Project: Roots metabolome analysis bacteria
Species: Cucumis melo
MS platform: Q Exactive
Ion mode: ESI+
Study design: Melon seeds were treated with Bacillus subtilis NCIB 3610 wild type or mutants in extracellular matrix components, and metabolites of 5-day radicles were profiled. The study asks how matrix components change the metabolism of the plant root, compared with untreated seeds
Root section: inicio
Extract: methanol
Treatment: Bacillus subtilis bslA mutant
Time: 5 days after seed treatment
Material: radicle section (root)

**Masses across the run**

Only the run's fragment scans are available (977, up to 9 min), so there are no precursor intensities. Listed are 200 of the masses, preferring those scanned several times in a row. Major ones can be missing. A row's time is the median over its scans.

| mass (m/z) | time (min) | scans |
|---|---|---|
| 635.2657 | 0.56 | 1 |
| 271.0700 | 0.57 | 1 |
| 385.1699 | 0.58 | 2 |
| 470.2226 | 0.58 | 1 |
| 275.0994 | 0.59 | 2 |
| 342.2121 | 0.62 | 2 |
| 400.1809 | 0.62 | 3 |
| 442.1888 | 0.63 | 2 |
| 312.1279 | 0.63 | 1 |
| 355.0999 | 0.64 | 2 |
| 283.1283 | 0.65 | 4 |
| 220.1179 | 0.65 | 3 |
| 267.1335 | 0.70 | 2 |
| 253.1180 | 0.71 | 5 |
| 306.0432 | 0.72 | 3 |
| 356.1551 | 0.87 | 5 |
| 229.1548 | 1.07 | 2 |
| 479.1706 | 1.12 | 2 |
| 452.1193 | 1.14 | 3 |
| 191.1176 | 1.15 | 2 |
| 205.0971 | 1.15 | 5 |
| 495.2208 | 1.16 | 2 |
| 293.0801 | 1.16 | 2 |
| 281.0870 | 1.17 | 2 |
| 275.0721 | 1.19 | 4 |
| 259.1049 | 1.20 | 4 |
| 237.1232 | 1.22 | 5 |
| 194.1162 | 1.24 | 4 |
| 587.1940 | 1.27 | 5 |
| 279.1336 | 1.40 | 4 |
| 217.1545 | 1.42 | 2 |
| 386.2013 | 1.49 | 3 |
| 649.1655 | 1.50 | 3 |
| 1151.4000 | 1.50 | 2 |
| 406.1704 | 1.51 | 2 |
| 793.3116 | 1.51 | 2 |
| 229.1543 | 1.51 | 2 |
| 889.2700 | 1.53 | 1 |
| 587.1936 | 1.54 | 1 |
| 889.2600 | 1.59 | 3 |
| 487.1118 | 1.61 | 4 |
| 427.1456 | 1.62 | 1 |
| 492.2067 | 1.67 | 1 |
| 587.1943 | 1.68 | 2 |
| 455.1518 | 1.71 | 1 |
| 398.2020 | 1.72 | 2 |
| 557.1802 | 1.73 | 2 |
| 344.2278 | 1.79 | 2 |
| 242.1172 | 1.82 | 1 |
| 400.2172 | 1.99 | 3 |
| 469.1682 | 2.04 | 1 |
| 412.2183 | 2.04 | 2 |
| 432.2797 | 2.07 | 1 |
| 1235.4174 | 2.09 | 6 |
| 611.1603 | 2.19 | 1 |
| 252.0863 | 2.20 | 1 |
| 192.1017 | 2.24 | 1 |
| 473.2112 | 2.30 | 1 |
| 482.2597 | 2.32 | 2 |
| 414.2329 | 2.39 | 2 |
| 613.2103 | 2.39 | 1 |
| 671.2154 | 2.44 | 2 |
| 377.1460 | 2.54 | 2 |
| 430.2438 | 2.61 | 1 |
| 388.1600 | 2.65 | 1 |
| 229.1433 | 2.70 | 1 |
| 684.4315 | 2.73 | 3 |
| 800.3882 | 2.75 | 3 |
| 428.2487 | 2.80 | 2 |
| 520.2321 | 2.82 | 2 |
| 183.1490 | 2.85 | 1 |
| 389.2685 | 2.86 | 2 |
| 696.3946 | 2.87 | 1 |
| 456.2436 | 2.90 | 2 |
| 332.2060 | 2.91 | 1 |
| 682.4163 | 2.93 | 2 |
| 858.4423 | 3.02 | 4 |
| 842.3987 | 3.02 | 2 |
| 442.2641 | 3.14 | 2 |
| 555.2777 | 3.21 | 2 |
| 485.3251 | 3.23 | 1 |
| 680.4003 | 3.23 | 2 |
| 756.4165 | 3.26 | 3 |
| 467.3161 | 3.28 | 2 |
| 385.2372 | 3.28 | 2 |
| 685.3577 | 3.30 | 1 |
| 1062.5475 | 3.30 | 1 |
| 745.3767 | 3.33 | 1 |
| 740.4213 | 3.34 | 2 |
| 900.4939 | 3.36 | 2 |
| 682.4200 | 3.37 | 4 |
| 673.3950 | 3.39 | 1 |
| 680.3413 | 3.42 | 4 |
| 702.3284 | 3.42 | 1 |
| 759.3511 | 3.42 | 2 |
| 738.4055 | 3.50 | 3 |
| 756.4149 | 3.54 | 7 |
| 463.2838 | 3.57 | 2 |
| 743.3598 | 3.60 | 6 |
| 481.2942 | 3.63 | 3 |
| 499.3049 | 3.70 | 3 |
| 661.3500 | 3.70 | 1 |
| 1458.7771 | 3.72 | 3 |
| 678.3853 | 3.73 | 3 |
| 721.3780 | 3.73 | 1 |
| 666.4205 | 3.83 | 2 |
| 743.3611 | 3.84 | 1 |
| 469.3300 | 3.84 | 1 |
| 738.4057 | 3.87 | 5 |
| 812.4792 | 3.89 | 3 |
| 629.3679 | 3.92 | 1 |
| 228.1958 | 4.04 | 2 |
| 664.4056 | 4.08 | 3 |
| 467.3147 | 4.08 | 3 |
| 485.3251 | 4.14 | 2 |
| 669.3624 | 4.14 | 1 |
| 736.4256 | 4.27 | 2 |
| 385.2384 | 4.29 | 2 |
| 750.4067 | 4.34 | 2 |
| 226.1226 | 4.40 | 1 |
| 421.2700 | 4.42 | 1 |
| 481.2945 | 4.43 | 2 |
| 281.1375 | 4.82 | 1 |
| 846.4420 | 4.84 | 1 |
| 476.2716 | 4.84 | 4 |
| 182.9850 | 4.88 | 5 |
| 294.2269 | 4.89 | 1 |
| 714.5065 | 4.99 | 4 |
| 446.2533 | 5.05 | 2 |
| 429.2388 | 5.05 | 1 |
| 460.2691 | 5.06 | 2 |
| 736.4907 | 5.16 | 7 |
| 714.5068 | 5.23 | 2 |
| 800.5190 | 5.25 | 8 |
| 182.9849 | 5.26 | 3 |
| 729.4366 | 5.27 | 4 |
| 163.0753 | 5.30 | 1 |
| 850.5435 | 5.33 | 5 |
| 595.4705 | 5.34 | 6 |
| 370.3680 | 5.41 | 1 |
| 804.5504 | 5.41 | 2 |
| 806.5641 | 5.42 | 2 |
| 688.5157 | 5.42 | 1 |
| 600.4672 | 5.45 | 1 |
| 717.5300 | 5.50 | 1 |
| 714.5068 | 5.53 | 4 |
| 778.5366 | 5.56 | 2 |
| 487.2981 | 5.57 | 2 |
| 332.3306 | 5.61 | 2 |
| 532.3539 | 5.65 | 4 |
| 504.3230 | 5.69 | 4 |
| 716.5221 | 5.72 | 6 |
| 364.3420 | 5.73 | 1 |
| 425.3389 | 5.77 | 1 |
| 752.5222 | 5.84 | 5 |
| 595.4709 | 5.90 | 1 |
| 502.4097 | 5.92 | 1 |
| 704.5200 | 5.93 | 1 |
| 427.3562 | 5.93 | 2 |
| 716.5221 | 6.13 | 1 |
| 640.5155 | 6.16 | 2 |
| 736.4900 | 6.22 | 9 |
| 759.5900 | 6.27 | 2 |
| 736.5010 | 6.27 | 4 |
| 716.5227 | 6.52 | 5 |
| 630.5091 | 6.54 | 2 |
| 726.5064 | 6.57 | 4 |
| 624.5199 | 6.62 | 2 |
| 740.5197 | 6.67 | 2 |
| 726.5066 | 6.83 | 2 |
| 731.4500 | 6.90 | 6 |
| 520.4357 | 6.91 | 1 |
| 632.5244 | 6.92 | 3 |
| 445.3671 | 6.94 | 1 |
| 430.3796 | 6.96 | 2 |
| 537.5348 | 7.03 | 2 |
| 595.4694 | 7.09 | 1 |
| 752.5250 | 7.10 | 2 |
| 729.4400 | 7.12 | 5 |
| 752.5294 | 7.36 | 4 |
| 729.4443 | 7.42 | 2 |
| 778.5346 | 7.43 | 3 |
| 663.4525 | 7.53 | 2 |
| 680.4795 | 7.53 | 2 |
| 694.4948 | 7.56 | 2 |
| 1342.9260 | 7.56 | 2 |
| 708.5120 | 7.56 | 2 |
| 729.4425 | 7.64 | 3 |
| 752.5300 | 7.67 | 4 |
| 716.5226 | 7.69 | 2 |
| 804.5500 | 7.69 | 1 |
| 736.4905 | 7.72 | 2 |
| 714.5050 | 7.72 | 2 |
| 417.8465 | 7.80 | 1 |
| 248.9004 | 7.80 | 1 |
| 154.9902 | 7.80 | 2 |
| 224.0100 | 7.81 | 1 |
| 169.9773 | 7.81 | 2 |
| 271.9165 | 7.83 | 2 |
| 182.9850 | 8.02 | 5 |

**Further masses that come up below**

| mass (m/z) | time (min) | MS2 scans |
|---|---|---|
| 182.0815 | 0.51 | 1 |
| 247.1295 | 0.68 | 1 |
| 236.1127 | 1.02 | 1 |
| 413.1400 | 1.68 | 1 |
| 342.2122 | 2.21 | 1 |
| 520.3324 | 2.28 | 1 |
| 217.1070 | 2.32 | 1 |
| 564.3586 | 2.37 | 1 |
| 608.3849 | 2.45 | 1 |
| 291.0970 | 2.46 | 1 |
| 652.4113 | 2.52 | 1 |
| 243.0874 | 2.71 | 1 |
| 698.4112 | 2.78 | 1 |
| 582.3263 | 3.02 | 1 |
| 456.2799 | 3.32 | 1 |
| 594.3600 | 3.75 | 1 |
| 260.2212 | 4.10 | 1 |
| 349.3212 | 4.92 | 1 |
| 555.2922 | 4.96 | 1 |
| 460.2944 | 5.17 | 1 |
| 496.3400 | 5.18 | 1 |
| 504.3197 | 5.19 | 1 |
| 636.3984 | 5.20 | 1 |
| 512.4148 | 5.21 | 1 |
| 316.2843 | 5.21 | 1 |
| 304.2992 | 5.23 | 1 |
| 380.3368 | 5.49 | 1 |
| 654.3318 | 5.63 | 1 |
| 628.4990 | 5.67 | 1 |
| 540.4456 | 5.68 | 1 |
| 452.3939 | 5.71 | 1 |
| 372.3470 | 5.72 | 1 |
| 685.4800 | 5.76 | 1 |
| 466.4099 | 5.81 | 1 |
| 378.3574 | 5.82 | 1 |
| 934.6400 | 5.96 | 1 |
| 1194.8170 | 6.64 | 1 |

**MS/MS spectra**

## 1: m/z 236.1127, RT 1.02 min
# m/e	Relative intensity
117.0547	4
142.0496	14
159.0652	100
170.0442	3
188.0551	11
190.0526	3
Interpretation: C9H14O6, seen as [M+NH4]+; assigned to triacetin, CC(=O)OCC(COC(C)=O)OC(C)=O.
Ranked candidates for C9H14O6 [M+NH4]+: 0.96 triacetin, CC(=O)OCC(COC(C)=O)OC(C)=O; 0.04 other
Annotated peaks: 159.0652 C7H11O4+ loss of C2H7NO2; 188.0551 C7H10NO5+

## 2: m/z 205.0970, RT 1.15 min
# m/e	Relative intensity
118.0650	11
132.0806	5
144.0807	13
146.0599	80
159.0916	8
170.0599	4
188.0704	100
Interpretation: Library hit: Tryptophan; C11H12N2O2; [M+H]+; NC(Cc1c[nH]c2ccccc12)C(=O)O. The spectrum does not separate it from O=C(O)CNCc1c[nH]c2ccccc12.
Annotated peaks: 118.0650 C8H8N+ loss of C3H5NO2; 132.0806 C9H10N+ loss of C2H3NO2; 144.0807 C10H10N+ loss of CH3NO2; 146.0599 C9H8NO+ loss of C2H5NO; 159.0916 C10H11N2+ loss of CH2O2; 170.0599 C11H8NO+ loss of H2O + NH3; 188.0704 C11H10NO2+ loss of NH3

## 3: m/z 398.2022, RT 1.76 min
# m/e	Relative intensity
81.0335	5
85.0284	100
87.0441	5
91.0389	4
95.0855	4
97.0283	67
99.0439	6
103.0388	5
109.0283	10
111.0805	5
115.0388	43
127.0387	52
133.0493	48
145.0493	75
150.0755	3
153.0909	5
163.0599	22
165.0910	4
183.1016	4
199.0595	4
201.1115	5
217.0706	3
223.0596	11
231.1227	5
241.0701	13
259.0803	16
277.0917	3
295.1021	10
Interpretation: [M+NH4]+ of C16H28O10; a weak lead is C=C(C)CCOC1OC(COC2OCC(O)C(O)C2O)C(O)C(O)C1O or something close to it.
Ranked candidates for C16H28O10 [M+NH4]+: 0.08 C=C(C)CCOC1OC(COC2OCC(O)C(O)C2O)C(O)C(O)C1O; 0.05 C=C(C)CCOC1OC(COC2OC(CO)C(O)C2O)C(O)C(O)C1O; 0.05 CCC=CCOC1OC(COC2OCC(O)C(O)C2O)C(O)C(O)C1O; 0.82 other
Annotated peaks: 81.0335 C5H5O+; 85.0284 C4H5O2+; 87.0441 C4H7O2+; 91.0389 C3H7O3+; 95.0855 C7H11+; 97.0283 C5H5O2+; 99.0439 C5H7O2+; 103.0388 C4H7O3+; 109.0283 C6H5O2+; 111.0805 C7H11O+; 115.0388 C5H7O3+; 127.0387 C6H7O3+; 133.0493 C5H9O4+; 145.0493 C6H9O4+; 153.0909 C9H13O2+; 163.0599 C6H11O5+; 201.1115 C10H17O4+ loss of C6H15NO6; 231.1227 C11H19O5+ loss of C5H13NO5; 295.1021 C11H19O9+ loss of C5H13NO

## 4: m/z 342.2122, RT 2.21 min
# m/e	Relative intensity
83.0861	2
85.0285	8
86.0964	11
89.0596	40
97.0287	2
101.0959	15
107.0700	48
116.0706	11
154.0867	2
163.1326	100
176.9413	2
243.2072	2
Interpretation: [M+NH4]+ of C14H28O8; probably CCCCOCCOCCOC1OC(CO)C(O)C(O)C1O or a near isomer. Class: Organooxygen compounds.
Annotated peaks: 85.0285 C4H5O2+; 89.0596 C4H9O2+; 101.0959 C6H13O+; 107.0700 C4H11O3+; 163.1326 C8H19O3+ loss of C6H13NO5

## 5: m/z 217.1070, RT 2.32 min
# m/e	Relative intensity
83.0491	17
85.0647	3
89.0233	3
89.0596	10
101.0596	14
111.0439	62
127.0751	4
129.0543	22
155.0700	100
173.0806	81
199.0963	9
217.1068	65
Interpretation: [M+H]+ of C10H16O5; best candidate, uncertain: Lactone G (AA-DEG), O=C1CCCCC(=O)OCCOCCO1.
Ranked candidates for C10H16O5 [M+H]+: 0.63 Lactone G (AA-DEG), O=C1CCCCC(=O)OCCOCCO1; 0.37 other
Annotated peaks: 83.0491 C5H7O+ loss of C5H10O4; 89.0596 C4H9O2+ loss of C6H8O3; 101.0596 C5H9O2+ loss of C5H8O3; 111.0439 C6H7O2+ loss of C4H10O3; 127.0751 C7H11O2+ loss of C3H6O3; 129.0543 C6H9O3+ loss of C4H8O2; 155.0700 C8H11O3+ loss of C2H6O2; 173.0806 C8H13O4+ loss of C2H4O; 199.0963 C10H15O4+ loss of H2O; 217.1068 precursor

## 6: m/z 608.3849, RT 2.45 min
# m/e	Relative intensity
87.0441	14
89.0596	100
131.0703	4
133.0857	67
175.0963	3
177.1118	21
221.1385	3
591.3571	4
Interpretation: [M+NH4]+ of C26H54O14. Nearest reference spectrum HO-PEG13-OH, OCCOCCOCCOCCOCCOCCOCCOCCOCCOCCOCCOCCOCCO; the fit is partial, so an isomer is as likely.
Annotated peaks: 87.0441 C4H7O2+; 89.0596 C4H9O2+; 133.0857 C6H13O3+; 177.1118 C8H17O4+; 221.1385 C10H21O5+

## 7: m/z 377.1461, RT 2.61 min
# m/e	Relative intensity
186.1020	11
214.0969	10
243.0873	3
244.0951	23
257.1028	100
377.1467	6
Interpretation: Likely Riboflavin, Cc1cc2nc3c(=O)[nH]c(=O)nc-3n(CC(O)C(O)C(O)CO)c2cc1C (C17H20N4O6, [M+H]+). Class: Pteridines and derivatives.
Ranked candidates for C17H20N4O6 [M+H]+: 0.80 Riboflavin, Cc1cc2nc3c(=O)[nH]c(=O)nc-3n(CC(O)C(O)C(O)CO)c2cc1C; 0.20 other
Annotated peaks: 186.1020 C11H12N3+ loss of C6H9NO6; 214.0969 C12H12N3O+ loss of C5H9NO5; 244.0951 C12H12N4O2+•; 377.1467 precursor

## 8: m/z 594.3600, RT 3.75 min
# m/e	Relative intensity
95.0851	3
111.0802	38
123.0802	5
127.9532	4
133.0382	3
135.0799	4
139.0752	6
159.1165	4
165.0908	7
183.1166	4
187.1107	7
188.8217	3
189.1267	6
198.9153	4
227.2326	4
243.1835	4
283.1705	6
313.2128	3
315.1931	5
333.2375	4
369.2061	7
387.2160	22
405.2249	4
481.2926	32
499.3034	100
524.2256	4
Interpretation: [M+NH4]+ of C32H48O9; a weak lead is CC(=O)OC(C)(C)C=CC(=O)C(C)(O)C1C(O)CC2(C)C3C(O)C=C4C(CC(O)C(O)C4(C)C)C3(C)C(=O)CC12C or something close to it. Class: Steroids and steroid derivatives.
Ranked candidates for C32H48O9 [M+NH4]+: 0.34 CC(=O)OC(C)(C)C=CC(=O)C(C)(O)C1C(O)CC2(C)C3C(O)C=C4C(CC(O)C(O)C4(C)C)C3(C)C(=O)CC12C; 0.05 CC(=O)OC1C(C(C)(O)C(=O)C=CC(C)(C)O)C2(C)CC(=O)C3(C)C4CC(O)C(O)C(C)(C)C4=CCC3C2(C)C1O; 0.04 CC(=O)OC(C)(C)C=CC(=O)C(C)(O)C1C(O)CC2(C)C3CC=C(C(C)C)C(CC(=O)CO)C3(CO)C(=O)CC12C; 0.04 CC(=O)OC1C(O)C(C(C)(O)C(=O)C=CC(C)(C)O)C2(C)CC(=O)C3(C)C4CC(O)C(O)C(C)(C)C4=CCC3C12C; 0.53 other
Annotated peaks: 111.0802 C7H11O+; 123.0802 C8H11O+; 139.0752 C8H11O2+; 165.0908 C10H13O2+; 187.1107 C13H15O+; 189.1267 C13H17O+; 387.2160 C23H31O5+; 405.2249 C23H33O6+ loss of C9H19NO3; 481.2926 C30H41O5+; 499.3034 C30H43O6+

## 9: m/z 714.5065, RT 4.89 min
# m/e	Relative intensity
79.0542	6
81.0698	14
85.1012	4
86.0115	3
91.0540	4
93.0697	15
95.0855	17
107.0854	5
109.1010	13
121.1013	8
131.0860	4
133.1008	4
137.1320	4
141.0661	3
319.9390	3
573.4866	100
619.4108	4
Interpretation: phosphatidylethanolamine; PE 34:3; C39H72NO8P; [M+H]+.
Annotated peaks: 79.0542 C6H7+; 81.0698 C6H9+; 85.1012 C6H13+; 93.0697 C7H9+; 95.0855 C7H11+; 107.0854 C8H11+; 109.1010 C8H13+; 121.1013 C9H13+; 131.0860 C10H11+; 573.4866 C37H65O4+ loss of C2H8NO4P

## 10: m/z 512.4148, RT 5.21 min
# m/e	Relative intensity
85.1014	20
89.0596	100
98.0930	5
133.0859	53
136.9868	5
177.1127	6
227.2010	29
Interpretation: [M+NH4]+ of C26H54O8; a weak lead is Dodecylheptaglycol, CCCCCCCCCCCCOCCOCCOCCOCCOCCOCCOCCO or something close to it. Class: Organooxygen compounds.
Annotated peaks: 85.1014 C6H13+; 89.0596 C4H9O2+; 133.0859 C6H13O3+; 177.1127 C8H17O4+; 227.2010 C14H27O2+

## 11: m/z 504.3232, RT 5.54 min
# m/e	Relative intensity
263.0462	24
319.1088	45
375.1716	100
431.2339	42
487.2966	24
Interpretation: [M+NH4]+ of C29H43O4P; best candidate, uncertain: CC(C)(C)c1cc2c(c(C(C)(C)C)c1)OP(=O)(O)Oc1c(cc(C(C)(C)C)cc1C(C)(C)C)C2.
Ranked candidates for C29H43O4P [M+NH4]+: 0.63 CC(C)(C)c1cc2c(c(C(C)(C)C)c1)OP(=O)(O)Oc1c(cc(C(C)(C)C)cc1C(C)(C)C)C2; 0.37 other
Annotated peaks: 263.0462 C13H12O4P+; 319.1088 C17H20O4P+ loss of C12H27N; 375.1716 C21H28O4P+ loss of C8H19N; 431.2339 C25H36O4P+ loss of C4H11N; 487.2966 C29H44O4P+ loss of NH3

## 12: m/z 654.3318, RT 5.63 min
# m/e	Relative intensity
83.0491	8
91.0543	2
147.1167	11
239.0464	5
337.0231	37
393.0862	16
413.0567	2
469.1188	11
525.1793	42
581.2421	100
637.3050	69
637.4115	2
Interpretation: [M+NH4]+ of C33H50O8P2; best candidate, uncertain: CC(C)(C)c1ccc(OP2(=O)OCC3(CO2)COP(=O)(Oc2ccc(C(C)(C)C)cc2C(C)(C)C)OC3)c(C(C)(C)C)c1. Class: Organic phosphoric acids and derivatives.
Ranked candidates for C33H50O8P2 [M+NH4]+: 0.66 CC(C)(C)c1ccc(OP2(=O)OCC3(CO2)COP(=O)(Oc2ccc(C(C)(C)C)cc2C(C)(C)C)OC3)c(C(C)(C)C)c1; 0.34 other
Annotated peaks: 83.0491 C5H7O+; 147.1167 C11H15+; 239.0464 C11H12O4P+; 337.0231 C11H15O8P2+; 393.0862 C15H23O8P2+; 469.1188 C21H27O8P2+ loss of C12H27N; 525.1793 C25H35O8P2+ loss of C8H19N; 581.2421 C29H43O8P2+ loss of C4H11N; 637.3050 C33H51O8P2+ loss of NH3

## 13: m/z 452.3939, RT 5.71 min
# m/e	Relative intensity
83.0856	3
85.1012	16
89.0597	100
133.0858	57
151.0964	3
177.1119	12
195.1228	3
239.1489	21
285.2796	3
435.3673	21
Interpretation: [M+NH4]+ of C24H50O6; probably CCCCCCCCCCCCCCOCCOCCOCCOCCOCCO or a near isomer. Class: Organooxygen compounds.
Annotated peaks: 85.1012 C6H13+; 239.1489 C10H23O6+; 435.3673 C24H51O6+ loss of NH3

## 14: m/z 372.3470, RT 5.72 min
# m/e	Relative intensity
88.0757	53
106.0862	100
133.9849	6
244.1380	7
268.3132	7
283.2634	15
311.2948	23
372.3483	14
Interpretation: [M+H]+ of C22H45NO3; probably N,N-bis(2-hydroxyethyl)octadecanamide, CCCCCCCCCCCCCCCCCC(=O)N(CCO)CCO or a near isomer. Class: Fatty Acyls.
Annotated peaks: 88.0757 C4H10NO+; 106.0862 C4H12NO2+; 283.2634 C18H35O2+ loss of C4H11NO; 311.2948 C20H39O2+ loss of C2H7NO; 372.3483 precursor

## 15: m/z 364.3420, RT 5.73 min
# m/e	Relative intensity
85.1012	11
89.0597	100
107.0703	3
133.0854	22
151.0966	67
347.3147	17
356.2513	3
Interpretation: [M+NH4]+ of C20H42O4; a weak lead is 2-[2-(2-tetradecoxyethoxy)ethoxy]ethanol, CCCCCCCCCCCCCCOCCOCCOCCO or something close to it. Class: Organooxygen compounds.
Annotated peaks: 85.1012 C6H13+; 151.0966 C6H15O4+; 347.3147 C20H43O4+ loss of NH3

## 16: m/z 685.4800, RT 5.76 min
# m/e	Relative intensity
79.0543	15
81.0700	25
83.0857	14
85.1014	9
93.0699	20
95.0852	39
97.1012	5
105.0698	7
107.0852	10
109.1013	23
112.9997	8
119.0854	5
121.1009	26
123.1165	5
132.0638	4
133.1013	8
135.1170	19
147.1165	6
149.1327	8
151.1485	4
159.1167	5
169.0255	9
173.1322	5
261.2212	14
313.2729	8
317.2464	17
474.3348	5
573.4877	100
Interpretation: [M+H]+ of C38H69O8P; a weak lead is CCC=CCC=CCC=CCCCCCCCC(=O)OC(COC(=O)CCCCCCCCCCCCCCC)COP(=O)(O)OC or something close to it. Class: Glycerophospholipids.
Annotated peaks: 79.0543 C6H7+; 81.0700 C6H9+; 83.0857 C6H11+; 85.1014 C6H13+; 93.0699 C7H9+; 95.0852 C7H11+; 97.1012 C7H13+; 105.0698 C8H9+; 107.0852 C8H11+; 109.1013 C8H13+; 112.9997 CH6O4P+; 119.0854 C9H11+; 121.1009 C9H13+; 123.1165 C9H15+; 133.1013 C10H13+; 135.1170 C10H15+; 147.1165 C11H15+; 149.1327 C11H17+; 151.1485 C11H19+; 159.1167 C12H15+; 169.0255 C4H10O5P+; 173.1322 C13H17+; 261.2212 C18H29O+; 313.2729 C19H37O3+; 317.2464 C21H33O2+; 573.4877 C37H65O4+ loss of CH5O4P

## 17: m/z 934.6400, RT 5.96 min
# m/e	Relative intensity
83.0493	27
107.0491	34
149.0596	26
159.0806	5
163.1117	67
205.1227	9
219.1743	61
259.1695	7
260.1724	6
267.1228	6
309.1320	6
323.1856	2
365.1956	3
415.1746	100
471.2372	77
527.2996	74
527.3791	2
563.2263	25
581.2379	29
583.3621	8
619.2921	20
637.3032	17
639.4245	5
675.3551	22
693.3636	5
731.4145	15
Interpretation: Likely CC(C)(C)c1cc(CCC(=O)OCC(CO)(COC(=O)CCc2cc(C(C)(C)C)c(O)c(C(C)(C)C)c2)COC(=O)CCc2cc(C(C)(C)C)c(O)c(C(C)(C)C)c2)cc(C(C)(C)C)c1O (C56H84O10, [M+NH4]+). Class: Benzene and substituted derivatives.
Ranked candidates for C56H84O10 [M+NH4]+: 0.75 CC(C)(C)c1cc(CCC(=O)OCC(CO)(COC(=O)CCc2cc(C(C)(C)C)c(O)c(C(C)(C)C)c2)COC(=O)CCc2cc(C(C)(C)C)c(O)c(C(C)(C)C)c2)cc(C(C)(C)C)c1O; 0.25 other
Annotated peaks: 83.0493 C5H7O+; 107.0491 C7H7O+ hydroxybenzyl; 149.0596 C9H9O2+; 159.0806 C11H11O+; 163.1117 C11H15O+; 205.1227 C13H17O2+; 219.1743 C15H23O+; 259.1695 C17H23O2+; 267.1228 C14H19O5+; 309.1320 C16H21O6+; 415.1746 C23H27O7+; 471.2372 C27H35O7+; 527.2996 C31H43O7+; 581.2379 C32H37O10+; 583.3621 C35H51O7+; 639.4245 C39H59O7+; 693.3636 C40H53O10+

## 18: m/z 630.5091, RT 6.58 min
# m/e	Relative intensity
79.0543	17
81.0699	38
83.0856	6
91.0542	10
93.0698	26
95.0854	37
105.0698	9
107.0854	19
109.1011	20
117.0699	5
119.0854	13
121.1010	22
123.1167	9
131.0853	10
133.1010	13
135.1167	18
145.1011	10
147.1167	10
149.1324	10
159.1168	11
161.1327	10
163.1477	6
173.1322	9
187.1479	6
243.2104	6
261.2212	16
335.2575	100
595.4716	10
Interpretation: [M+NH4]+ of DG 18:3_18:3, C39H64O5 (rule-based lipid annotation).
Annotated peaks: 79.0543 C6H7+; 81.0699 C6H9+; 83.0856 C6H11+; 91.0542 C7H7+; 93.0698 C7H9+; 95.0854 C7H11+; 105.0698 C8H9+; 107.0854 C8H11+; 109.1011 C8H13+; 117.0699 C9H9+; 119.0854 C9H11+; 121.1010 C9H13+; 123.1167 C9H15+; 131.0853 C10H11+; 133.1010 C10H13+; 135.1167 C10H15+; 145.1011 C11H13+; 147.1167 C11H15+; 149.1324 C11H17+; 159.1168 C12H15+; 161.1327 C12H17+; 163.1477 C12H19+; 173.1322 C13H17+; 187.1479 C14H19+; 243.2104 C18H27+; 261.2212 C18H29O+; 335.2575 C21H35O3+; 595.4716 C39H63O4+ loss of H2O + NH3

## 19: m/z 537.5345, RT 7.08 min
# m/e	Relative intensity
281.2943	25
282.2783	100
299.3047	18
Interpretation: [M+H]+ of C34H68N2O2; probably N-[2-(hexadecanoylamino)ethyl]hexadecanamide, CCCCCCCCCCCCCCCC(=O)NCCNC(=O)CCCCCCCCCCCCCCC or a near isomer.
Annotated peaks: 281.2943 C18H37N2+; 282.2783 C18H36NO+; 299.3047 C18H39N2O+

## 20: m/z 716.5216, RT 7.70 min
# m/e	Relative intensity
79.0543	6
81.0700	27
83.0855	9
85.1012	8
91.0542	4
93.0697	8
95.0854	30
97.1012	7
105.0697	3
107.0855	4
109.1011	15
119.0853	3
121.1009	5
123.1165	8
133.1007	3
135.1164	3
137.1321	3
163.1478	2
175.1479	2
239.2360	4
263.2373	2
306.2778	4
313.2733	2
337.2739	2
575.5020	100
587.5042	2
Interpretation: [M+H]+ of PE 34:2, C39H74NO8P (rule-based lipid annotation).
Annotated peaks: 79.0543 C6H7+; 81.0700 C6H9+; 83.0855 C6H11+; 85.1012 C6H13+; 93.0697 C7H9+; 95.0854 C7H11+; 97.1012 C7H13+; 107.0855 C8H11+; 109.1011 C8H13+; 121.1009 C9H13+; 123.1165 C9H15+; 239.2360 C16H31O+; 306.2778 C20H36NO+; 575.5020 C37H67O4+ loss of C2H8NO4P

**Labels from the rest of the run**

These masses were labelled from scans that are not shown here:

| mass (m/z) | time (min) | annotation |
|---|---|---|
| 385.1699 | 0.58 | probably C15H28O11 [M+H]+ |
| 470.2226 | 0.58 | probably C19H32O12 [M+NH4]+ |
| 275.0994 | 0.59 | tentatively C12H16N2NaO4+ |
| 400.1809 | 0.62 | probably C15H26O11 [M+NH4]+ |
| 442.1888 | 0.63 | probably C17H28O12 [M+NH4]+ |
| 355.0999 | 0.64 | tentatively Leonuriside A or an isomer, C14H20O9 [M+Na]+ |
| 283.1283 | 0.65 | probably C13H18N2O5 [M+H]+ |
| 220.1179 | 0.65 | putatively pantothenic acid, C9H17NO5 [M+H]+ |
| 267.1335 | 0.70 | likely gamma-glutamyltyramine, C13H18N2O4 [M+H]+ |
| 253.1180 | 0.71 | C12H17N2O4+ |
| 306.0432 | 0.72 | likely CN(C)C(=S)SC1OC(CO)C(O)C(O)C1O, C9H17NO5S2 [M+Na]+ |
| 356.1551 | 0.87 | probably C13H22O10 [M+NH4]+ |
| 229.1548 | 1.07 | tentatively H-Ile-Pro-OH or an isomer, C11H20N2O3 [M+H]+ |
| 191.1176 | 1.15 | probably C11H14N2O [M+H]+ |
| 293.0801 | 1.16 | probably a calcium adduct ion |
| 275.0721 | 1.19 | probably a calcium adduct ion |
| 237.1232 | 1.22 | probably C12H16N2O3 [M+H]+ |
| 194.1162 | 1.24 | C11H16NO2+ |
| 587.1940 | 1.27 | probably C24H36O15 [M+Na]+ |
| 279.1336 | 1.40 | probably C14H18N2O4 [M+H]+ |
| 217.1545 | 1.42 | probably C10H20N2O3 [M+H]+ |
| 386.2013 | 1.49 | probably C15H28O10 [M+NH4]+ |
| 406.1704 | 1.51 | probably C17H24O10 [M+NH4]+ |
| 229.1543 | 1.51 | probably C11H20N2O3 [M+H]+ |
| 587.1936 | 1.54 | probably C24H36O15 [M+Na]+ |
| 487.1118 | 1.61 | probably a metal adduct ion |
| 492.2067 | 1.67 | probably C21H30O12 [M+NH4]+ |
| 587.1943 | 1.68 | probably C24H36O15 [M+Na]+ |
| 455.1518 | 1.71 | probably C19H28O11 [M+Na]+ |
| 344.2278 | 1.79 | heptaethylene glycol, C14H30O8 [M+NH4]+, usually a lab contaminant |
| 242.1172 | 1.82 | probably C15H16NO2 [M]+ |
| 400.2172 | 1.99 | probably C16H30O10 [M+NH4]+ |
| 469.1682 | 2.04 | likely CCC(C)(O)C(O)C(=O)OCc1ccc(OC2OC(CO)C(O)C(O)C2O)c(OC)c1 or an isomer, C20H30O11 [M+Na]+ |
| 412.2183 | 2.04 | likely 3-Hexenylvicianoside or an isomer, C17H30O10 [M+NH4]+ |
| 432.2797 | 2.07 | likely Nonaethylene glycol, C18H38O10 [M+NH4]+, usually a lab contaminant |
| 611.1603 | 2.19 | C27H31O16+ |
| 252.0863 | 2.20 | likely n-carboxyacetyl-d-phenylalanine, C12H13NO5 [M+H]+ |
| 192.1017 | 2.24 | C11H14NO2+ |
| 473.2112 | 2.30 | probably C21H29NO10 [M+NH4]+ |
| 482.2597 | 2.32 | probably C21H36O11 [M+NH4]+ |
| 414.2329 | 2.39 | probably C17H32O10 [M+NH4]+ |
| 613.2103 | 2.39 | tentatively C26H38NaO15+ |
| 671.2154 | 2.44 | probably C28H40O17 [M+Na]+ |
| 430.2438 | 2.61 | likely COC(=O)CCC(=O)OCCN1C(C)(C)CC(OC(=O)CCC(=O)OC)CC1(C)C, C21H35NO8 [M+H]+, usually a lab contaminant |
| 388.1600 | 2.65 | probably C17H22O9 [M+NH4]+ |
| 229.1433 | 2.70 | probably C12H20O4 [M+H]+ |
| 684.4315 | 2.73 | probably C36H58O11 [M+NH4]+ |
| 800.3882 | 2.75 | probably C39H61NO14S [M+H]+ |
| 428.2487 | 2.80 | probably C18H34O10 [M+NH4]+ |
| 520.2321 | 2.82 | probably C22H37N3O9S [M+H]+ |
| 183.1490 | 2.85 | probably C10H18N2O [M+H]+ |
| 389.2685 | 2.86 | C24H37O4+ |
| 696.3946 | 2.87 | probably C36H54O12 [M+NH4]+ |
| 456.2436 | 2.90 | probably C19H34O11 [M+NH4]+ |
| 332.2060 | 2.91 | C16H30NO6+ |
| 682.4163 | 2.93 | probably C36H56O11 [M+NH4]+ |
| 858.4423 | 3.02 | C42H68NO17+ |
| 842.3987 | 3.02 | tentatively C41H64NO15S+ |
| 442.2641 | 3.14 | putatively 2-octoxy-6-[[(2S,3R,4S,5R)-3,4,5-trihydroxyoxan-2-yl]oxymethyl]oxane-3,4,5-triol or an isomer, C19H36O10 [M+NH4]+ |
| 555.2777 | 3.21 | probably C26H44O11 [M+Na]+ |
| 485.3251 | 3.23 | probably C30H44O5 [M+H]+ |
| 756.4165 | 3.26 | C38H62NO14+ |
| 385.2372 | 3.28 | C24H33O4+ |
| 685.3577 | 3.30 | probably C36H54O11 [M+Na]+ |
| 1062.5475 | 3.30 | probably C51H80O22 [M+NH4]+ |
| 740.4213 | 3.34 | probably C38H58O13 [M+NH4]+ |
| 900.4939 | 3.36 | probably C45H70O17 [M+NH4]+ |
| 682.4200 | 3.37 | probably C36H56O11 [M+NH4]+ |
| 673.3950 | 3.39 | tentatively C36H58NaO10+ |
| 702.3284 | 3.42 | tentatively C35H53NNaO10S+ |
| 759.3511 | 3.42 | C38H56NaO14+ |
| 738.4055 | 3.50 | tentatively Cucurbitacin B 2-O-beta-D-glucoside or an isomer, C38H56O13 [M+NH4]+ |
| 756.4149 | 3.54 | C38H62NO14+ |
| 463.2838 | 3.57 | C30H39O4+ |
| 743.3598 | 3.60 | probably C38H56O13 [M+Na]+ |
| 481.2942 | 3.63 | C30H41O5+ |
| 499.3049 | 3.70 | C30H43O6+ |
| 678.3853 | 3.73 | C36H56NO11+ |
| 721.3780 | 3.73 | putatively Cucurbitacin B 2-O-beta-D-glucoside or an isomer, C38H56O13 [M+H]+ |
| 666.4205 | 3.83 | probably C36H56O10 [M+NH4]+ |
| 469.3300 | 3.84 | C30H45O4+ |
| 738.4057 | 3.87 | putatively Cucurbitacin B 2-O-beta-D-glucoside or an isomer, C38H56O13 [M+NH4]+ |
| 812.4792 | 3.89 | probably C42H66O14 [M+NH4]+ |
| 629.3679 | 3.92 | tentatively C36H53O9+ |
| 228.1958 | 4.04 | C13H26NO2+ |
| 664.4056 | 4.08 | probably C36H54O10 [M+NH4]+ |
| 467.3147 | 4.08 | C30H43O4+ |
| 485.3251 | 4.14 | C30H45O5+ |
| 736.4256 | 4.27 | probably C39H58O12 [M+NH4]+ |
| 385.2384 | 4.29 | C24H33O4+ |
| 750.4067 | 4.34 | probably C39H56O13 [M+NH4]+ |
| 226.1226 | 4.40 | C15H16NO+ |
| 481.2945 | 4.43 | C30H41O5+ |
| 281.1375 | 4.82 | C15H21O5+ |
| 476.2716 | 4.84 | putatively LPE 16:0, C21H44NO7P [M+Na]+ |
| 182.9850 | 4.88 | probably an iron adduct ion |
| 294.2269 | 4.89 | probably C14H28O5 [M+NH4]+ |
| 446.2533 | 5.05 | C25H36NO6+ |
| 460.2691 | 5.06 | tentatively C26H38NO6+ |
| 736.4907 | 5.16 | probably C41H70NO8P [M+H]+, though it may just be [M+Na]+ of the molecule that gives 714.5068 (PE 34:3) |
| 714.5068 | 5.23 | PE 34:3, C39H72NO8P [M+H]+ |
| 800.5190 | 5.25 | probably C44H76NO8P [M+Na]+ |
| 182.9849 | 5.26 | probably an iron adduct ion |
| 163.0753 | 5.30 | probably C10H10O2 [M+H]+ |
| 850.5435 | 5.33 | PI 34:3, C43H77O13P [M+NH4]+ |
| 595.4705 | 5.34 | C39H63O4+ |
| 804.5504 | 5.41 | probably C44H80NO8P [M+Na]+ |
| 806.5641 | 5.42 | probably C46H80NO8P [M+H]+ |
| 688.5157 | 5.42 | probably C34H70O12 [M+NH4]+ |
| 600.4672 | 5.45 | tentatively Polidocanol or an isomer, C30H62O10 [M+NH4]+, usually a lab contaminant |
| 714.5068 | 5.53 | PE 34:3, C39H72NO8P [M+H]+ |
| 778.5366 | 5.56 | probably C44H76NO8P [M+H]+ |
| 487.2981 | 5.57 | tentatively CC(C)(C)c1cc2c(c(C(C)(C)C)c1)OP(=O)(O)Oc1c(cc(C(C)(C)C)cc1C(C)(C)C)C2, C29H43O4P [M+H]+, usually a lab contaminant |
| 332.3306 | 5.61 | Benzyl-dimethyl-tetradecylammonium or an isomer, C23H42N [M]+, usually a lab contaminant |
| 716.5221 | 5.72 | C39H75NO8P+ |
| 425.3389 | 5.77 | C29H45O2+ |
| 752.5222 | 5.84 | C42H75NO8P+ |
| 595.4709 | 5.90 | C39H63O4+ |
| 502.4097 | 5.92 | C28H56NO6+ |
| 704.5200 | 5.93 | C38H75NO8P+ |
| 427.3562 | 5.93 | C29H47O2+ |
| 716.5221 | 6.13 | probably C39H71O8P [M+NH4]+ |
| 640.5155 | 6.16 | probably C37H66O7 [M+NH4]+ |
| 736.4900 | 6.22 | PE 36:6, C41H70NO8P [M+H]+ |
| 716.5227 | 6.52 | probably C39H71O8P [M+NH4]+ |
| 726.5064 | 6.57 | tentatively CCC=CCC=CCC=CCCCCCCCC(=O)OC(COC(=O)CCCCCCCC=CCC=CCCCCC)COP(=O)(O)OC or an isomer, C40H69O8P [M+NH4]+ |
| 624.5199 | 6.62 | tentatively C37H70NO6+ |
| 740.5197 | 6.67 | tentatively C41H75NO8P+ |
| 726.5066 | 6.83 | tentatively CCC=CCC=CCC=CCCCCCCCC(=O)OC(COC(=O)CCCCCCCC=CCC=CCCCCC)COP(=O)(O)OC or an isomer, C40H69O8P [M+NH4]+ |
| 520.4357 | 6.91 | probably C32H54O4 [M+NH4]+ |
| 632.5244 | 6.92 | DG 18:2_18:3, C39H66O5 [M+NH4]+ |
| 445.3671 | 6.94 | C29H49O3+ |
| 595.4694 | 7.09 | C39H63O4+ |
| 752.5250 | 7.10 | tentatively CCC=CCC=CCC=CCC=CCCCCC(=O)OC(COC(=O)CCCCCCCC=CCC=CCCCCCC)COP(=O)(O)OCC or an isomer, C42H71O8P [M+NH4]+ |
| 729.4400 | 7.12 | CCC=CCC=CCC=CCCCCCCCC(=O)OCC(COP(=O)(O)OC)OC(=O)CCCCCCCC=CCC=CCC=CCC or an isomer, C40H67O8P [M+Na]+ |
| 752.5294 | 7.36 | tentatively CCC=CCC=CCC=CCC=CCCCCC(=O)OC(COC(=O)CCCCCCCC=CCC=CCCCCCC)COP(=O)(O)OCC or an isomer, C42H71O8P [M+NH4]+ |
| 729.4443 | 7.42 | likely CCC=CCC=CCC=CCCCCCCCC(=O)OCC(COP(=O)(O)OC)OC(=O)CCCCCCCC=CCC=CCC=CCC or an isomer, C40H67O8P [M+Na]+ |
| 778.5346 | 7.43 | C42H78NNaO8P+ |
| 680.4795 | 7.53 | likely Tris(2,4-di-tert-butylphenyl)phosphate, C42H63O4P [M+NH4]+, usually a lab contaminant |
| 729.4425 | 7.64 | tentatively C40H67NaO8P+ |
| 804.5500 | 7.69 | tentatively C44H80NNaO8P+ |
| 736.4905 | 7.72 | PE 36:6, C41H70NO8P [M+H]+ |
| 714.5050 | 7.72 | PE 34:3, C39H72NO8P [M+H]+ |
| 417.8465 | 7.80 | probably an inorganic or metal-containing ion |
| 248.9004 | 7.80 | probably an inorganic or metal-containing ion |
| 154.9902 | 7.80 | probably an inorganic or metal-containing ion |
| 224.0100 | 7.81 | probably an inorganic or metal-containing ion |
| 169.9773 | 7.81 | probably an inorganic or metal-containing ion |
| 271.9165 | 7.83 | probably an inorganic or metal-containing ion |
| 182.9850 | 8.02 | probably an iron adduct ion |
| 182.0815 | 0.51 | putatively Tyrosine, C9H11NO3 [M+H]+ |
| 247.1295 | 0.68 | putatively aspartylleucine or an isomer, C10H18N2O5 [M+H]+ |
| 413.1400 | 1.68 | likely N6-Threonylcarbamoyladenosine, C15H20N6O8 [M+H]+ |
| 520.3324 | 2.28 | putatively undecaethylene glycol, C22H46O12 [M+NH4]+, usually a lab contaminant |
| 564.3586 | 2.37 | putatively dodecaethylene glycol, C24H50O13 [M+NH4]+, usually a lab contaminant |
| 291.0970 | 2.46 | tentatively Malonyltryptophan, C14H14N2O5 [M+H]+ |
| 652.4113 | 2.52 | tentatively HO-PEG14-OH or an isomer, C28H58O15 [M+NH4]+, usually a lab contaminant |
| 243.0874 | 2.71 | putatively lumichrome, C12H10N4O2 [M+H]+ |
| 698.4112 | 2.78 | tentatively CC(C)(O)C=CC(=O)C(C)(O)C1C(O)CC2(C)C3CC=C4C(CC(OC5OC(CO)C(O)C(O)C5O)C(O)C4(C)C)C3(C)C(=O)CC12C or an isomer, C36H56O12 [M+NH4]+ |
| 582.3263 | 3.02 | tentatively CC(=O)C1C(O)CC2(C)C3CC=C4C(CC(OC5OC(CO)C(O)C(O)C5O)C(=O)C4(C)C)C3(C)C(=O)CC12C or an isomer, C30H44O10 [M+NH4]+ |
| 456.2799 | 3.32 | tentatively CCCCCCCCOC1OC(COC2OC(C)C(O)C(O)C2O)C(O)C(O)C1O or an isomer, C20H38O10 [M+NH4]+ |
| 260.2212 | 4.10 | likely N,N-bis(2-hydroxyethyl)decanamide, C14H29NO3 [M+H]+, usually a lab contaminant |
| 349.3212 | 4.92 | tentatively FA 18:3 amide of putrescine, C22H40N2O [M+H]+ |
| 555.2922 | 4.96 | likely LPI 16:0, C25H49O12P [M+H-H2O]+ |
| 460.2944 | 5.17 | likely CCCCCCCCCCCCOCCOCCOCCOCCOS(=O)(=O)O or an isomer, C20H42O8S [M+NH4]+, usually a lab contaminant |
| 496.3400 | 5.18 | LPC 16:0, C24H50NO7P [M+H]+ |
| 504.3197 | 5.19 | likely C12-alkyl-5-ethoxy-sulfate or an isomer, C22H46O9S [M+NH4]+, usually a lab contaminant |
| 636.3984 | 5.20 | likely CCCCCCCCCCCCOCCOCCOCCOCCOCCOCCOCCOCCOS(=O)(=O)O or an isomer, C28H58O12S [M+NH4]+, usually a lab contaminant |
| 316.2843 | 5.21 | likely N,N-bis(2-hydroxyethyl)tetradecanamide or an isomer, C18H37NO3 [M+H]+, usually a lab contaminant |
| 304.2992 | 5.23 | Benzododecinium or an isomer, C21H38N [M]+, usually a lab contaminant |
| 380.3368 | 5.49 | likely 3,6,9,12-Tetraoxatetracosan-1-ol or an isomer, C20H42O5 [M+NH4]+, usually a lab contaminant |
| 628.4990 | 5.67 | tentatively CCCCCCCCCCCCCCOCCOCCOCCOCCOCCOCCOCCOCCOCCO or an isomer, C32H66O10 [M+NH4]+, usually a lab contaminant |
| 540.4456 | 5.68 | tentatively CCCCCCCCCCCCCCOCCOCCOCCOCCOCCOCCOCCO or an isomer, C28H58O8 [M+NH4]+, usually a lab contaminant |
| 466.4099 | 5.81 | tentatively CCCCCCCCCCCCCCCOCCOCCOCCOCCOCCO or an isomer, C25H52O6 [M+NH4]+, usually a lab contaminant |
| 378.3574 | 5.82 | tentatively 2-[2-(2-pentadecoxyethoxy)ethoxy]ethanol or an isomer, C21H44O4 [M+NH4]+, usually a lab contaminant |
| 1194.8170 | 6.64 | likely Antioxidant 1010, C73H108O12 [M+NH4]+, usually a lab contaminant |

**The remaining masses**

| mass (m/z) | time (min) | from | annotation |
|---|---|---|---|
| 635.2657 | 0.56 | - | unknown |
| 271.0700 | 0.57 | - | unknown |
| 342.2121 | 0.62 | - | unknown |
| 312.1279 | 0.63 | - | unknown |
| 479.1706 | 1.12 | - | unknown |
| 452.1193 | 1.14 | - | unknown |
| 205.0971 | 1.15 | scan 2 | putatively Tryptophan or an isomer, C11H12N2O2 [M+H]+ |
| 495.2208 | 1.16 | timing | probably [2M+Na]+ of the molecule that gives 237.1232 (C12H16N2O3) |
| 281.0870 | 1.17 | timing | probably [M+2Na-H]+ of the molecule that gives 237.1232 (C12H16N2O3) |
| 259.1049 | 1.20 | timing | probably [M+Na]+ of the molecule that gives 237.1232 (C12H16N2O3) |
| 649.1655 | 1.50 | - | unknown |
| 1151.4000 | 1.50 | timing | probably [2M+Na]+ of the molecule that gives 587.1936 (C24H36O15) |
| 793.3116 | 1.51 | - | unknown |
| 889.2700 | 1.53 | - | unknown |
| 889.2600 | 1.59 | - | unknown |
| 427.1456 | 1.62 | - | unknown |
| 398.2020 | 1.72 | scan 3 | tentatively C=C(C)CCOC1OC(COC2OCC(O)C(O)C2O)C(O)C(O)C1O or an isomer, C16H28O10 [M+NH4]+ |
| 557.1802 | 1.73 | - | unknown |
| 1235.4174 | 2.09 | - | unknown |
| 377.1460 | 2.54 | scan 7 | likely Riboflavin, C17H20N4O6 [M+H]+ |
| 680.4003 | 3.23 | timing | probably [M+NH4]+ of the molecule that gives 685.3577 (C36H54O11) |
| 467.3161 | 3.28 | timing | probably [M+H-H2O]+ of the molecule that gives 485.3251 (C30H44O5) |
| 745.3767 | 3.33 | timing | probably [M+Na]+ of the molecule that gives 740.4213 (C38H58O13) |
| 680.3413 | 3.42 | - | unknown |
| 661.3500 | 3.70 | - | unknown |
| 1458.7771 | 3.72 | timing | probably [2M+NH4]+ of the molecule that gives 721.3780 (putatively Cucurbitacin B 2-O-beta-D-glucoside or an isomer) |
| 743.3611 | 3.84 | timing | probably [M+Na]+ of the molecule that gives 738.4057 (putatively Cucurbitacin B 2-O-beta-D-glucoside or an isomer) |
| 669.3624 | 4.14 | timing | probably [M+Na]+ of the molecule that gives 664.4056 (C36H54O10) |
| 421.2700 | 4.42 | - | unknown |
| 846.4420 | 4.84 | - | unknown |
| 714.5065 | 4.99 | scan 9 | PE 34:3, C39H72NO8P [M+H]+ |
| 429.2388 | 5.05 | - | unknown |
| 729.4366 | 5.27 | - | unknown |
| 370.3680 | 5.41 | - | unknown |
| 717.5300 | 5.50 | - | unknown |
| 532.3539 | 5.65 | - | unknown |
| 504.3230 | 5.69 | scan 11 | tentatively CC(C)(C)c1cc2c(c(C(C)(C)C)c1)OP(=O)(O)Oc1c(cc(C(C)(C)C)cc1C(C)(C)C)C2, C29H43O4P [M+NH4]+, usually a lab contaminant |
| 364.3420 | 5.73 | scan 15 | tentatively 2-[2-(2-tetradecoxyethoxy)ethoxy]ethanol or an isomer, C20H42O4 [M+NH4]+, usually a lab contaminant |
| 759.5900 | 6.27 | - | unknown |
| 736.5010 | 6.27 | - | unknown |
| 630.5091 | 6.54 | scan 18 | DG 18:3_18:3, C39H64O5 [M+NH4]+ |
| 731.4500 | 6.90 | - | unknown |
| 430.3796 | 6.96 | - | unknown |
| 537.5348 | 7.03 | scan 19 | likely N-[2-(hexadecanoylamino)ethyl]hexadecanamide or an isomer, C34H68N2O2 [M+H]+, usually a lab contaminant |
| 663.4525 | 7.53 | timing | probably [M+H]+ of the molecule that gives 680.4795 (likely Tris(2,4-di-tert-butylphenyl)phosphate), usually a lab contaminant |
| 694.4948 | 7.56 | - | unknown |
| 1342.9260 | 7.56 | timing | probably [2M+NH4]+ of the molecule that gives 680.4795 (likely Tris(2,4-di-tert-butylphenyl)phosphate), usually a lab contaminant |
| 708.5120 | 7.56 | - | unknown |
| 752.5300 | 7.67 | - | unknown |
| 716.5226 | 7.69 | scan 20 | PE 34:2, C39H74NO8P [M+H]+ |
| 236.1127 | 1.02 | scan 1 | triacetin, C9H14O6 [M+NH4]+ |
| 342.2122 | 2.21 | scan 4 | likely CCCCOCCOCCOC1OC(CO)C(O)C(O)C1O or an isomer, C14H28O8 [M+NH4]+, usually a lab contaminant |
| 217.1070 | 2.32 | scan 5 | tentatively Lactone G (AA-DEG), C10H16O5 [M+H]+, usually a lab contaminant |
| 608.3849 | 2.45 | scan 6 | tentatively HO-PEG13-OH or an isomer, C26H54O14 [M+NH4]+, usually a lab contaminant |
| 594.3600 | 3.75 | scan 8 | tentatively CC(=O)OC(C)(C)C=CC(=O)C(C)(O)C1C(O)CC2(C)C3C(O)C=C4C(CC(O)C(O)C4(C)C)C3(C)C(=O)CC12C or an isomer, C32H48O9 [M+NH4]+ |
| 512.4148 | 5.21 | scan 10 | tentatively Dodecylheptaglycol or an isomer, C26H54O8 [M+NH4]+, usually a lab contaminant |
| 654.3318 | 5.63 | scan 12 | tentatively CC(C)(C)c1ccc(OP2(=O)OCC3(CO2)COP(=O)(Oc2ccc(C(C)(C)C)cc2C(C)(C)C)OC3)c(C(C)(C)C)c1, C33H50O8P2 [M+NH4]+, usually a lab contaminant |
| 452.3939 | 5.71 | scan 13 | likely CCCCCCCCCCCCCCOCCOCCOCCOCCOCCO or an isomer, C24H50O6 [M+NH4]+, usually a lab contaminant |
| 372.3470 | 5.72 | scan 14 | likely N,N-bis(2-hydroxyethyl)octadecanamide or an isomer, C22H45NO3 [M+H]+, usually a lab contaminant |
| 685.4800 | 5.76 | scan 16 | tentatively CCC=CCC=CCC=CCCCCCCCC(=O)OC(COC(=O)CCCCCCCCCCCCCCC)COP(=O)(O)OC or an isomer, C38H69O8P [M+H]+ |
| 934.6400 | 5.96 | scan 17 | likely CC(C)(C)c1cc(CCC(=O)OCC(CO)(COC(=O)CCc2cc(C(C)(C)C)c(O)c(C(C)(C)C)c2)COC(=O)CCc2cc(C(C)(C)C)c(O)c(C(C)(C)C)c2)cc(C(C)(C)C)c1O, C56H84O10 [M+NH4]+, usually a lab contaminant |

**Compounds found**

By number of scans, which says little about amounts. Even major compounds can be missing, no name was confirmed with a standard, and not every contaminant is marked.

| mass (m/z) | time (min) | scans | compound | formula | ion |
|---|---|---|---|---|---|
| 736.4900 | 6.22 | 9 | PE 36:6 | C41H70NO8P | [M+H]+ |
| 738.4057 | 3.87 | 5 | putatively Cucurbitacin B 2-O-beta-D-glucoside or an isomer | C38H56O13 | [M+NH4]+ |
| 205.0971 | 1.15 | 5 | putatively Tryptophan or an isomer | C11H12N2O2 | [M+H]+ |
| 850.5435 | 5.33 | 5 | PI 34:3 | C43H77O13P | [M+NH4]+ |
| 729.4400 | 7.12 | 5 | CCC=CCC=CCC=CCCCCCCCC(=O)OCC(COP(=O)(O)OC)OC(=O)CCCCCCCC=CCC=CCC=CCC or an isomer | C40H67O8P | [M+Na]+ |
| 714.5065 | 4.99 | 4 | PE 34:3 | C39H72NO8P | [M+H]+ |
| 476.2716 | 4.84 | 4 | putatively LPE 16:0 | C21H44NO7P | [M+Na]+ |
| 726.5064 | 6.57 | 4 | tentatively CCC=CCC=CCC=CCCCCCCCC(=O)OC(COC(=O)CCCCCCCC=CCC=CCCCCC)COP(=O)(O)OC or an isomer | C40H69O8P | [M+NH4]+ |
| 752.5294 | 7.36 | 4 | tentatively CCC=CCC=CCC=CCC=CCCCCC(=O)OC(COC(=O)CCCCCCCC=CCC=CCCCCCC)COP(=O)(O)OCC or an isomer | C42H71O8P | [M+NH4]+ |
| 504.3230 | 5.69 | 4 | tentatively CC(C)(C)c1cc2c(c(C(C)(C)C)c1)OP(=O)(O)Oc1c(cc(C(C)(C)C)cc1C(C)(C)C)C2, usually a lab contaminant | C29H43O4P | [M+NH4]+ |
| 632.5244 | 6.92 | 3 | DG 18:2_18:3 | C39H66O5 | [M+NH4]+ |
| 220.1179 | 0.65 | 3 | putatively pantothenic acid | C9H17NO5 | [M+H]+ |
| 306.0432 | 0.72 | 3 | likely CN(C)C(=S)SC1OC(CO)C(O)C(O)C1O | C9H17NO5S2 | [M+Na]+ |
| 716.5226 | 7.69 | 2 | PE 34:2 | C39H74NO8P | [M+H]+ |
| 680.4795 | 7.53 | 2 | likely Tris(2,4-di-tert-butylphenyl)phosphate, usually a lab contaminant | C42H63O4P | [M+NH4]+ |
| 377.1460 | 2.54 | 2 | likely Riboflavin | C17H20N4O6 | [M+H]+ |
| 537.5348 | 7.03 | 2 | likely N-[2-(hexadecanoylamino)ethyl]hexadecanamide or an isomer, usually a lab contaminant | C34H68N2O2 | [M+H]+ |
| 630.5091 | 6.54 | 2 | DG 18:3_18:3 | C39H64O5 | [M+NH4]+ |
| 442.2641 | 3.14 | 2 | putatively 2-octoxy-6-[[(2S,3R,4S,5R)-3,4,5-trihydroxyoxan-2-yl]oxymethyl]oxane-3,4,5-triol or an isomer | C19H36O10 | [M+NH4]+ |
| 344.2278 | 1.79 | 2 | heptaethylene glycol, usually a lab contaminant | C14H30O8 | [M+NH4]+ |
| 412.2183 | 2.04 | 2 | likely 3-Hexenylvicianoside or an isomer | C17H30O10 | [M+NH4]+ |
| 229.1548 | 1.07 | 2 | tentatively H-Ile-Pro-OH or an isomer | C11H20N2O3 | [M+H]+ |
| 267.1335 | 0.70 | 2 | likely gamma-glutamyltyramine | C13H18N2O4 | [M+H]+ |
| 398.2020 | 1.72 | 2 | tentatively C=C(C)CCOC1OC(COC2OCC(O)C(O)C2O)C(O)C(O)C1O or an isomer | C16H28O10 | [M+NH4]+ |
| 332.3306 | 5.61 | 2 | Benzyl-dimethyl-tetradecylammonium or an isomer, usually a lab contaminant | C23H42N | [M]+ |
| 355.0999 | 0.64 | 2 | tentatively Leonuriside A or an isomer | C14H20O9 | [M+Na]+ |
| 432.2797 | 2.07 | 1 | likely Nonaethylene glycol, usually a lab contaminant | C18H38O10 | [M+NH4]+ |
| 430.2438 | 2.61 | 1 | likely COC(=O)CCC(=O)OCCN1C(C)(C)CC(OC(=O)CCC(=O)OC)CC1(C)C, usually a lab contaminant | C21H35NO8 | [M+H]+ |
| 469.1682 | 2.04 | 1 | likely CCC(C)(O)C(O)C(=O)OCc1ccc(OC2OC(CO)C(O)C(O)C2O)c(OC)c1 or an isomer | C20H30O11 | [M+Na]+ |
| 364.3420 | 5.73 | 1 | tentatively 2-[2-(2-tetradecoxyethoxy)ethoxy]ethanol or an isomer, usually a lab contaminant | C20H42O4 | [M+NH4]+ |
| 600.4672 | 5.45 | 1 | tentatively Polidocanol or an isomer, usually a lab contaminant | C30H62O10 | [M+NH4]+ |
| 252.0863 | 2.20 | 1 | likely n-carboxyacetyl-d-phenylalanine | C12H13NO5 | [M+H]+ |
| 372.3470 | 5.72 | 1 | likely N,N-bis(2-hydroxyethyl)octadecanamide or an isomer, usually a lab contaminant | C22H45NO3 | [M+H]+ |
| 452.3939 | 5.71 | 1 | likely CCCCCCCCCCCCCCOCCOCCOCCOCCOCCO or an isomer, usually a lab contaminant | C24H50O6 | [M+NH4]+ |
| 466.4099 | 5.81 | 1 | tentatively CCCCCCCCCCCCCCCOCCOCCOCCOCCOCCO or an isomer, usually a lab contaminant | C25H52O6 | [M+NH4]+ |
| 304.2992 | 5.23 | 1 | Benzododecinium or an isomer, usually a lab contaminant | C21H38N | [M]+ |
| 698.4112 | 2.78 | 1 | tentatively CC(C)(O)C=CC(=O)C(C)(O)C1C(O)CC2(C)C3CC=C4C(CC(OC5OC(CO)C(O)C(O)C5O)C(O)C4(C)C)C3(C)C(=O)CC12C or an isomer | C36H56O12 | [M+NH4]+ |
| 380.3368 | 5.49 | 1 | likely 3,6,9,12-Tetraoxatetracosan-1-ol or an isomer, usually a lab contaminant | C20H42O5 | [M+NH4]+ |
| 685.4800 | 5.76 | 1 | tentatively CCC=CCC=CCC=CCCCCCCCC(=O)OC(COC(=O)CCCCCCCCCCCCCCC)COP(=O)(O)OC or an isomer | C38H69O8P | [M+H]+ |
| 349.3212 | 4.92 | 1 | tentatively FA 18:3 amide of putrescine | C22H40N2O | [M+H]+ |
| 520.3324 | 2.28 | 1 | putatively undecaethylene glycol, usually a lab contaminant | C22H46O12 | [M+NH4]+ |
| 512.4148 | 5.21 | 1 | tentatively Dodecylheptaglycol or an isomer, usually a lab contaminant | C26H54O8 | [M+NH4]+ |
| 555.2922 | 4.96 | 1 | likely LPI 16:0 | C25H49O12P | [M+H-H2O]+ |
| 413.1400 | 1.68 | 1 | likely N6-Threonylcarbamoyladenosine | C15H20N6O8 | [M+H]+ |
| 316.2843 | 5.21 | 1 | likely N,N-bis(2-hydroxyethyl)tetradecanamide or an isomer, usually a lab contaminant | C18H37NO3 | [M+H]+ |
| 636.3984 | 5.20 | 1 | likely CCCCCCCCCCCCOCCOCCOCCOCCOCCOCCOCCOCCOS(=O)(=O)O or an isomer, usually a lab contaminant | C28H58O12S | [M+NH4]+ |
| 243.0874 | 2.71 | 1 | putatively lumichrome | C12H10N4O2 | [M+H]+ |
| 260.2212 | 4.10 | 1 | likely N,N-bis(2-hydroxyethyl)decanamide, usually a lab contaminant | C14H29NO3 | [M+H]+ |
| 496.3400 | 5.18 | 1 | LPC 16:0 | C24H50NO7P | [M+H]+ |
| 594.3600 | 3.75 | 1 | tentatively CC(=O)OC(C)(C)C=CC(=O)C(C)(O)C1C(O)CC2(C)C3C(O)C=C4C(CC(O)C(O)C4(C)C)C3(C)C(=O)CC12C or an isomer | C32H48O9 | [M+NH4]+ |
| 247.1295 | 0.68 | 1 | putatively aspartylleucine or an isomer | C10H18N2O5 | [M+H]+ |
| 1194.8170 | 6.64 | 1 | likely Antioxidant 1010, usually a lab contaminant | C73H108O12 | [M+NH4]+ |
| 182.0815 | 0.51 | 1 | putatively Tyrosine | C9H11NO3 | [M+H]+ |
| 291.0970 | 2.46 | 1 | tentatively Malonyltryptophan | C14H14N2O5 | [M+H]+ |
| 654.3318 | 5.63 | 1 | tentatively CC(C)(C)c1ccc(OP2(=O)OCC3(CO2)COP(=O)(Oc2ccc(C(C)(C)C)cc2C(C)(C)C)OC3)c(C(C)(C)C)c1, usually a lab contaminant | C33H50O8P2 | [M+NH4]+ |
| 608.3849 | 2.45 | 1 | tentatively HO-PEG13-OH or an isomer, usually a lab contaminant | C26H54O14 | [M+NH4]+ |
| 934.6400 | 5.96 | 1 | likely CC(C)(C)c1cc(CCC(=O)OCC(CO)(COC(=O)CCc2cc(C(C)(C)C)c(O)c(C(C)(C)C)c2)COC(=O)CCc2cc(C(C)(C)C)c(O)c(C(C)(C)C)c2)cc(C(C)(C)C)c1O, usually a lab contaminant | C56H84O10 | [M+NH4]+ |
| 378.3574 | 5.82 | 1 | tentatively 2-[2-(2-pentadecoxyethoxy)ethoxy]ethanol or an isomer, usually a lab contaminant | C21H44O4 | [M+NH4]+ |
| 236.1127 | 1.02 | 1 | triacetin | C9H14O6 | [M+NH4]+ |
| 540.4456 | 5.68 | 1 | tentatively CCCCCCCCCCCCCCOCCOCCOCCOCCOCCOCCOCCO or an isomer, usually a lab contaminant | C28H58O8 | [M+NH4]+ |
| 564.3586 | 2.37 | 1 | putatively dodecaethylene glycol, usually a lab contaminant | C24H50O13 | [M+NH4]+ |
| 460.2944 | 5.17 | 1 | likely CCCCCCCCCCCCOCCOCCOCCOCCOS(=O)(=O)O or an isomer, usually a lab contaminant | C20H42O8S | [M+NH4]+ |
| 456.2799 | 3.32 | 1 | tentatively CCCCCCCCOC1OC(COC2OC(C)C(O)C(O)C2O)C(O)C(O)C1O or an isomer | C20H38O10 | [M+NH4]+ |
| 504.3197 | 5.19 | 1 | likely C12-alkyl-5-ethoxy-sulfate or an isomer, usually a lab contaminant | C22H46O9S | [M+NH4]+ |
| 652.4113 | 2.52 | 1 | tentatively HO-PEG14-OH or an isomer, usually a lab contaminant | C28H58O15 | [M+NH4]+ |
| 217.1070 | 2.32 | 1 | tentatively Lactone G (AA-DEG), usually a lab contaminant | C10H16O5 | [M+H]+ |
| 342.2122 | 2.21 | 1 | likely CCCCOCCOCCOC1OC(CO)C(O)C(O)C1O or an isomer, usually a lab contaminant | C14H28O8 | [M+NH4]+ |
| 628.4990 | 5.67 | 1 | tentatively CCCCCCCCCCCCCCOCCOCCOCCOCCOCCOCCOCCOCCOCCO or an isomer, usually a lab contaminant | C32H66O10 | [M+NH4]+ |
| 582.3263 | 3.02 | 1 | tentatively CC(=O)C1C(O)CC2(C)C3CC=C4C(CC(OC5OC(CO)C(O)C(O)C5O)C(=O)C4(C)C)C3(C)C(=O)CC12C or an isomer | C30H44O10 | [M+NH4]+ |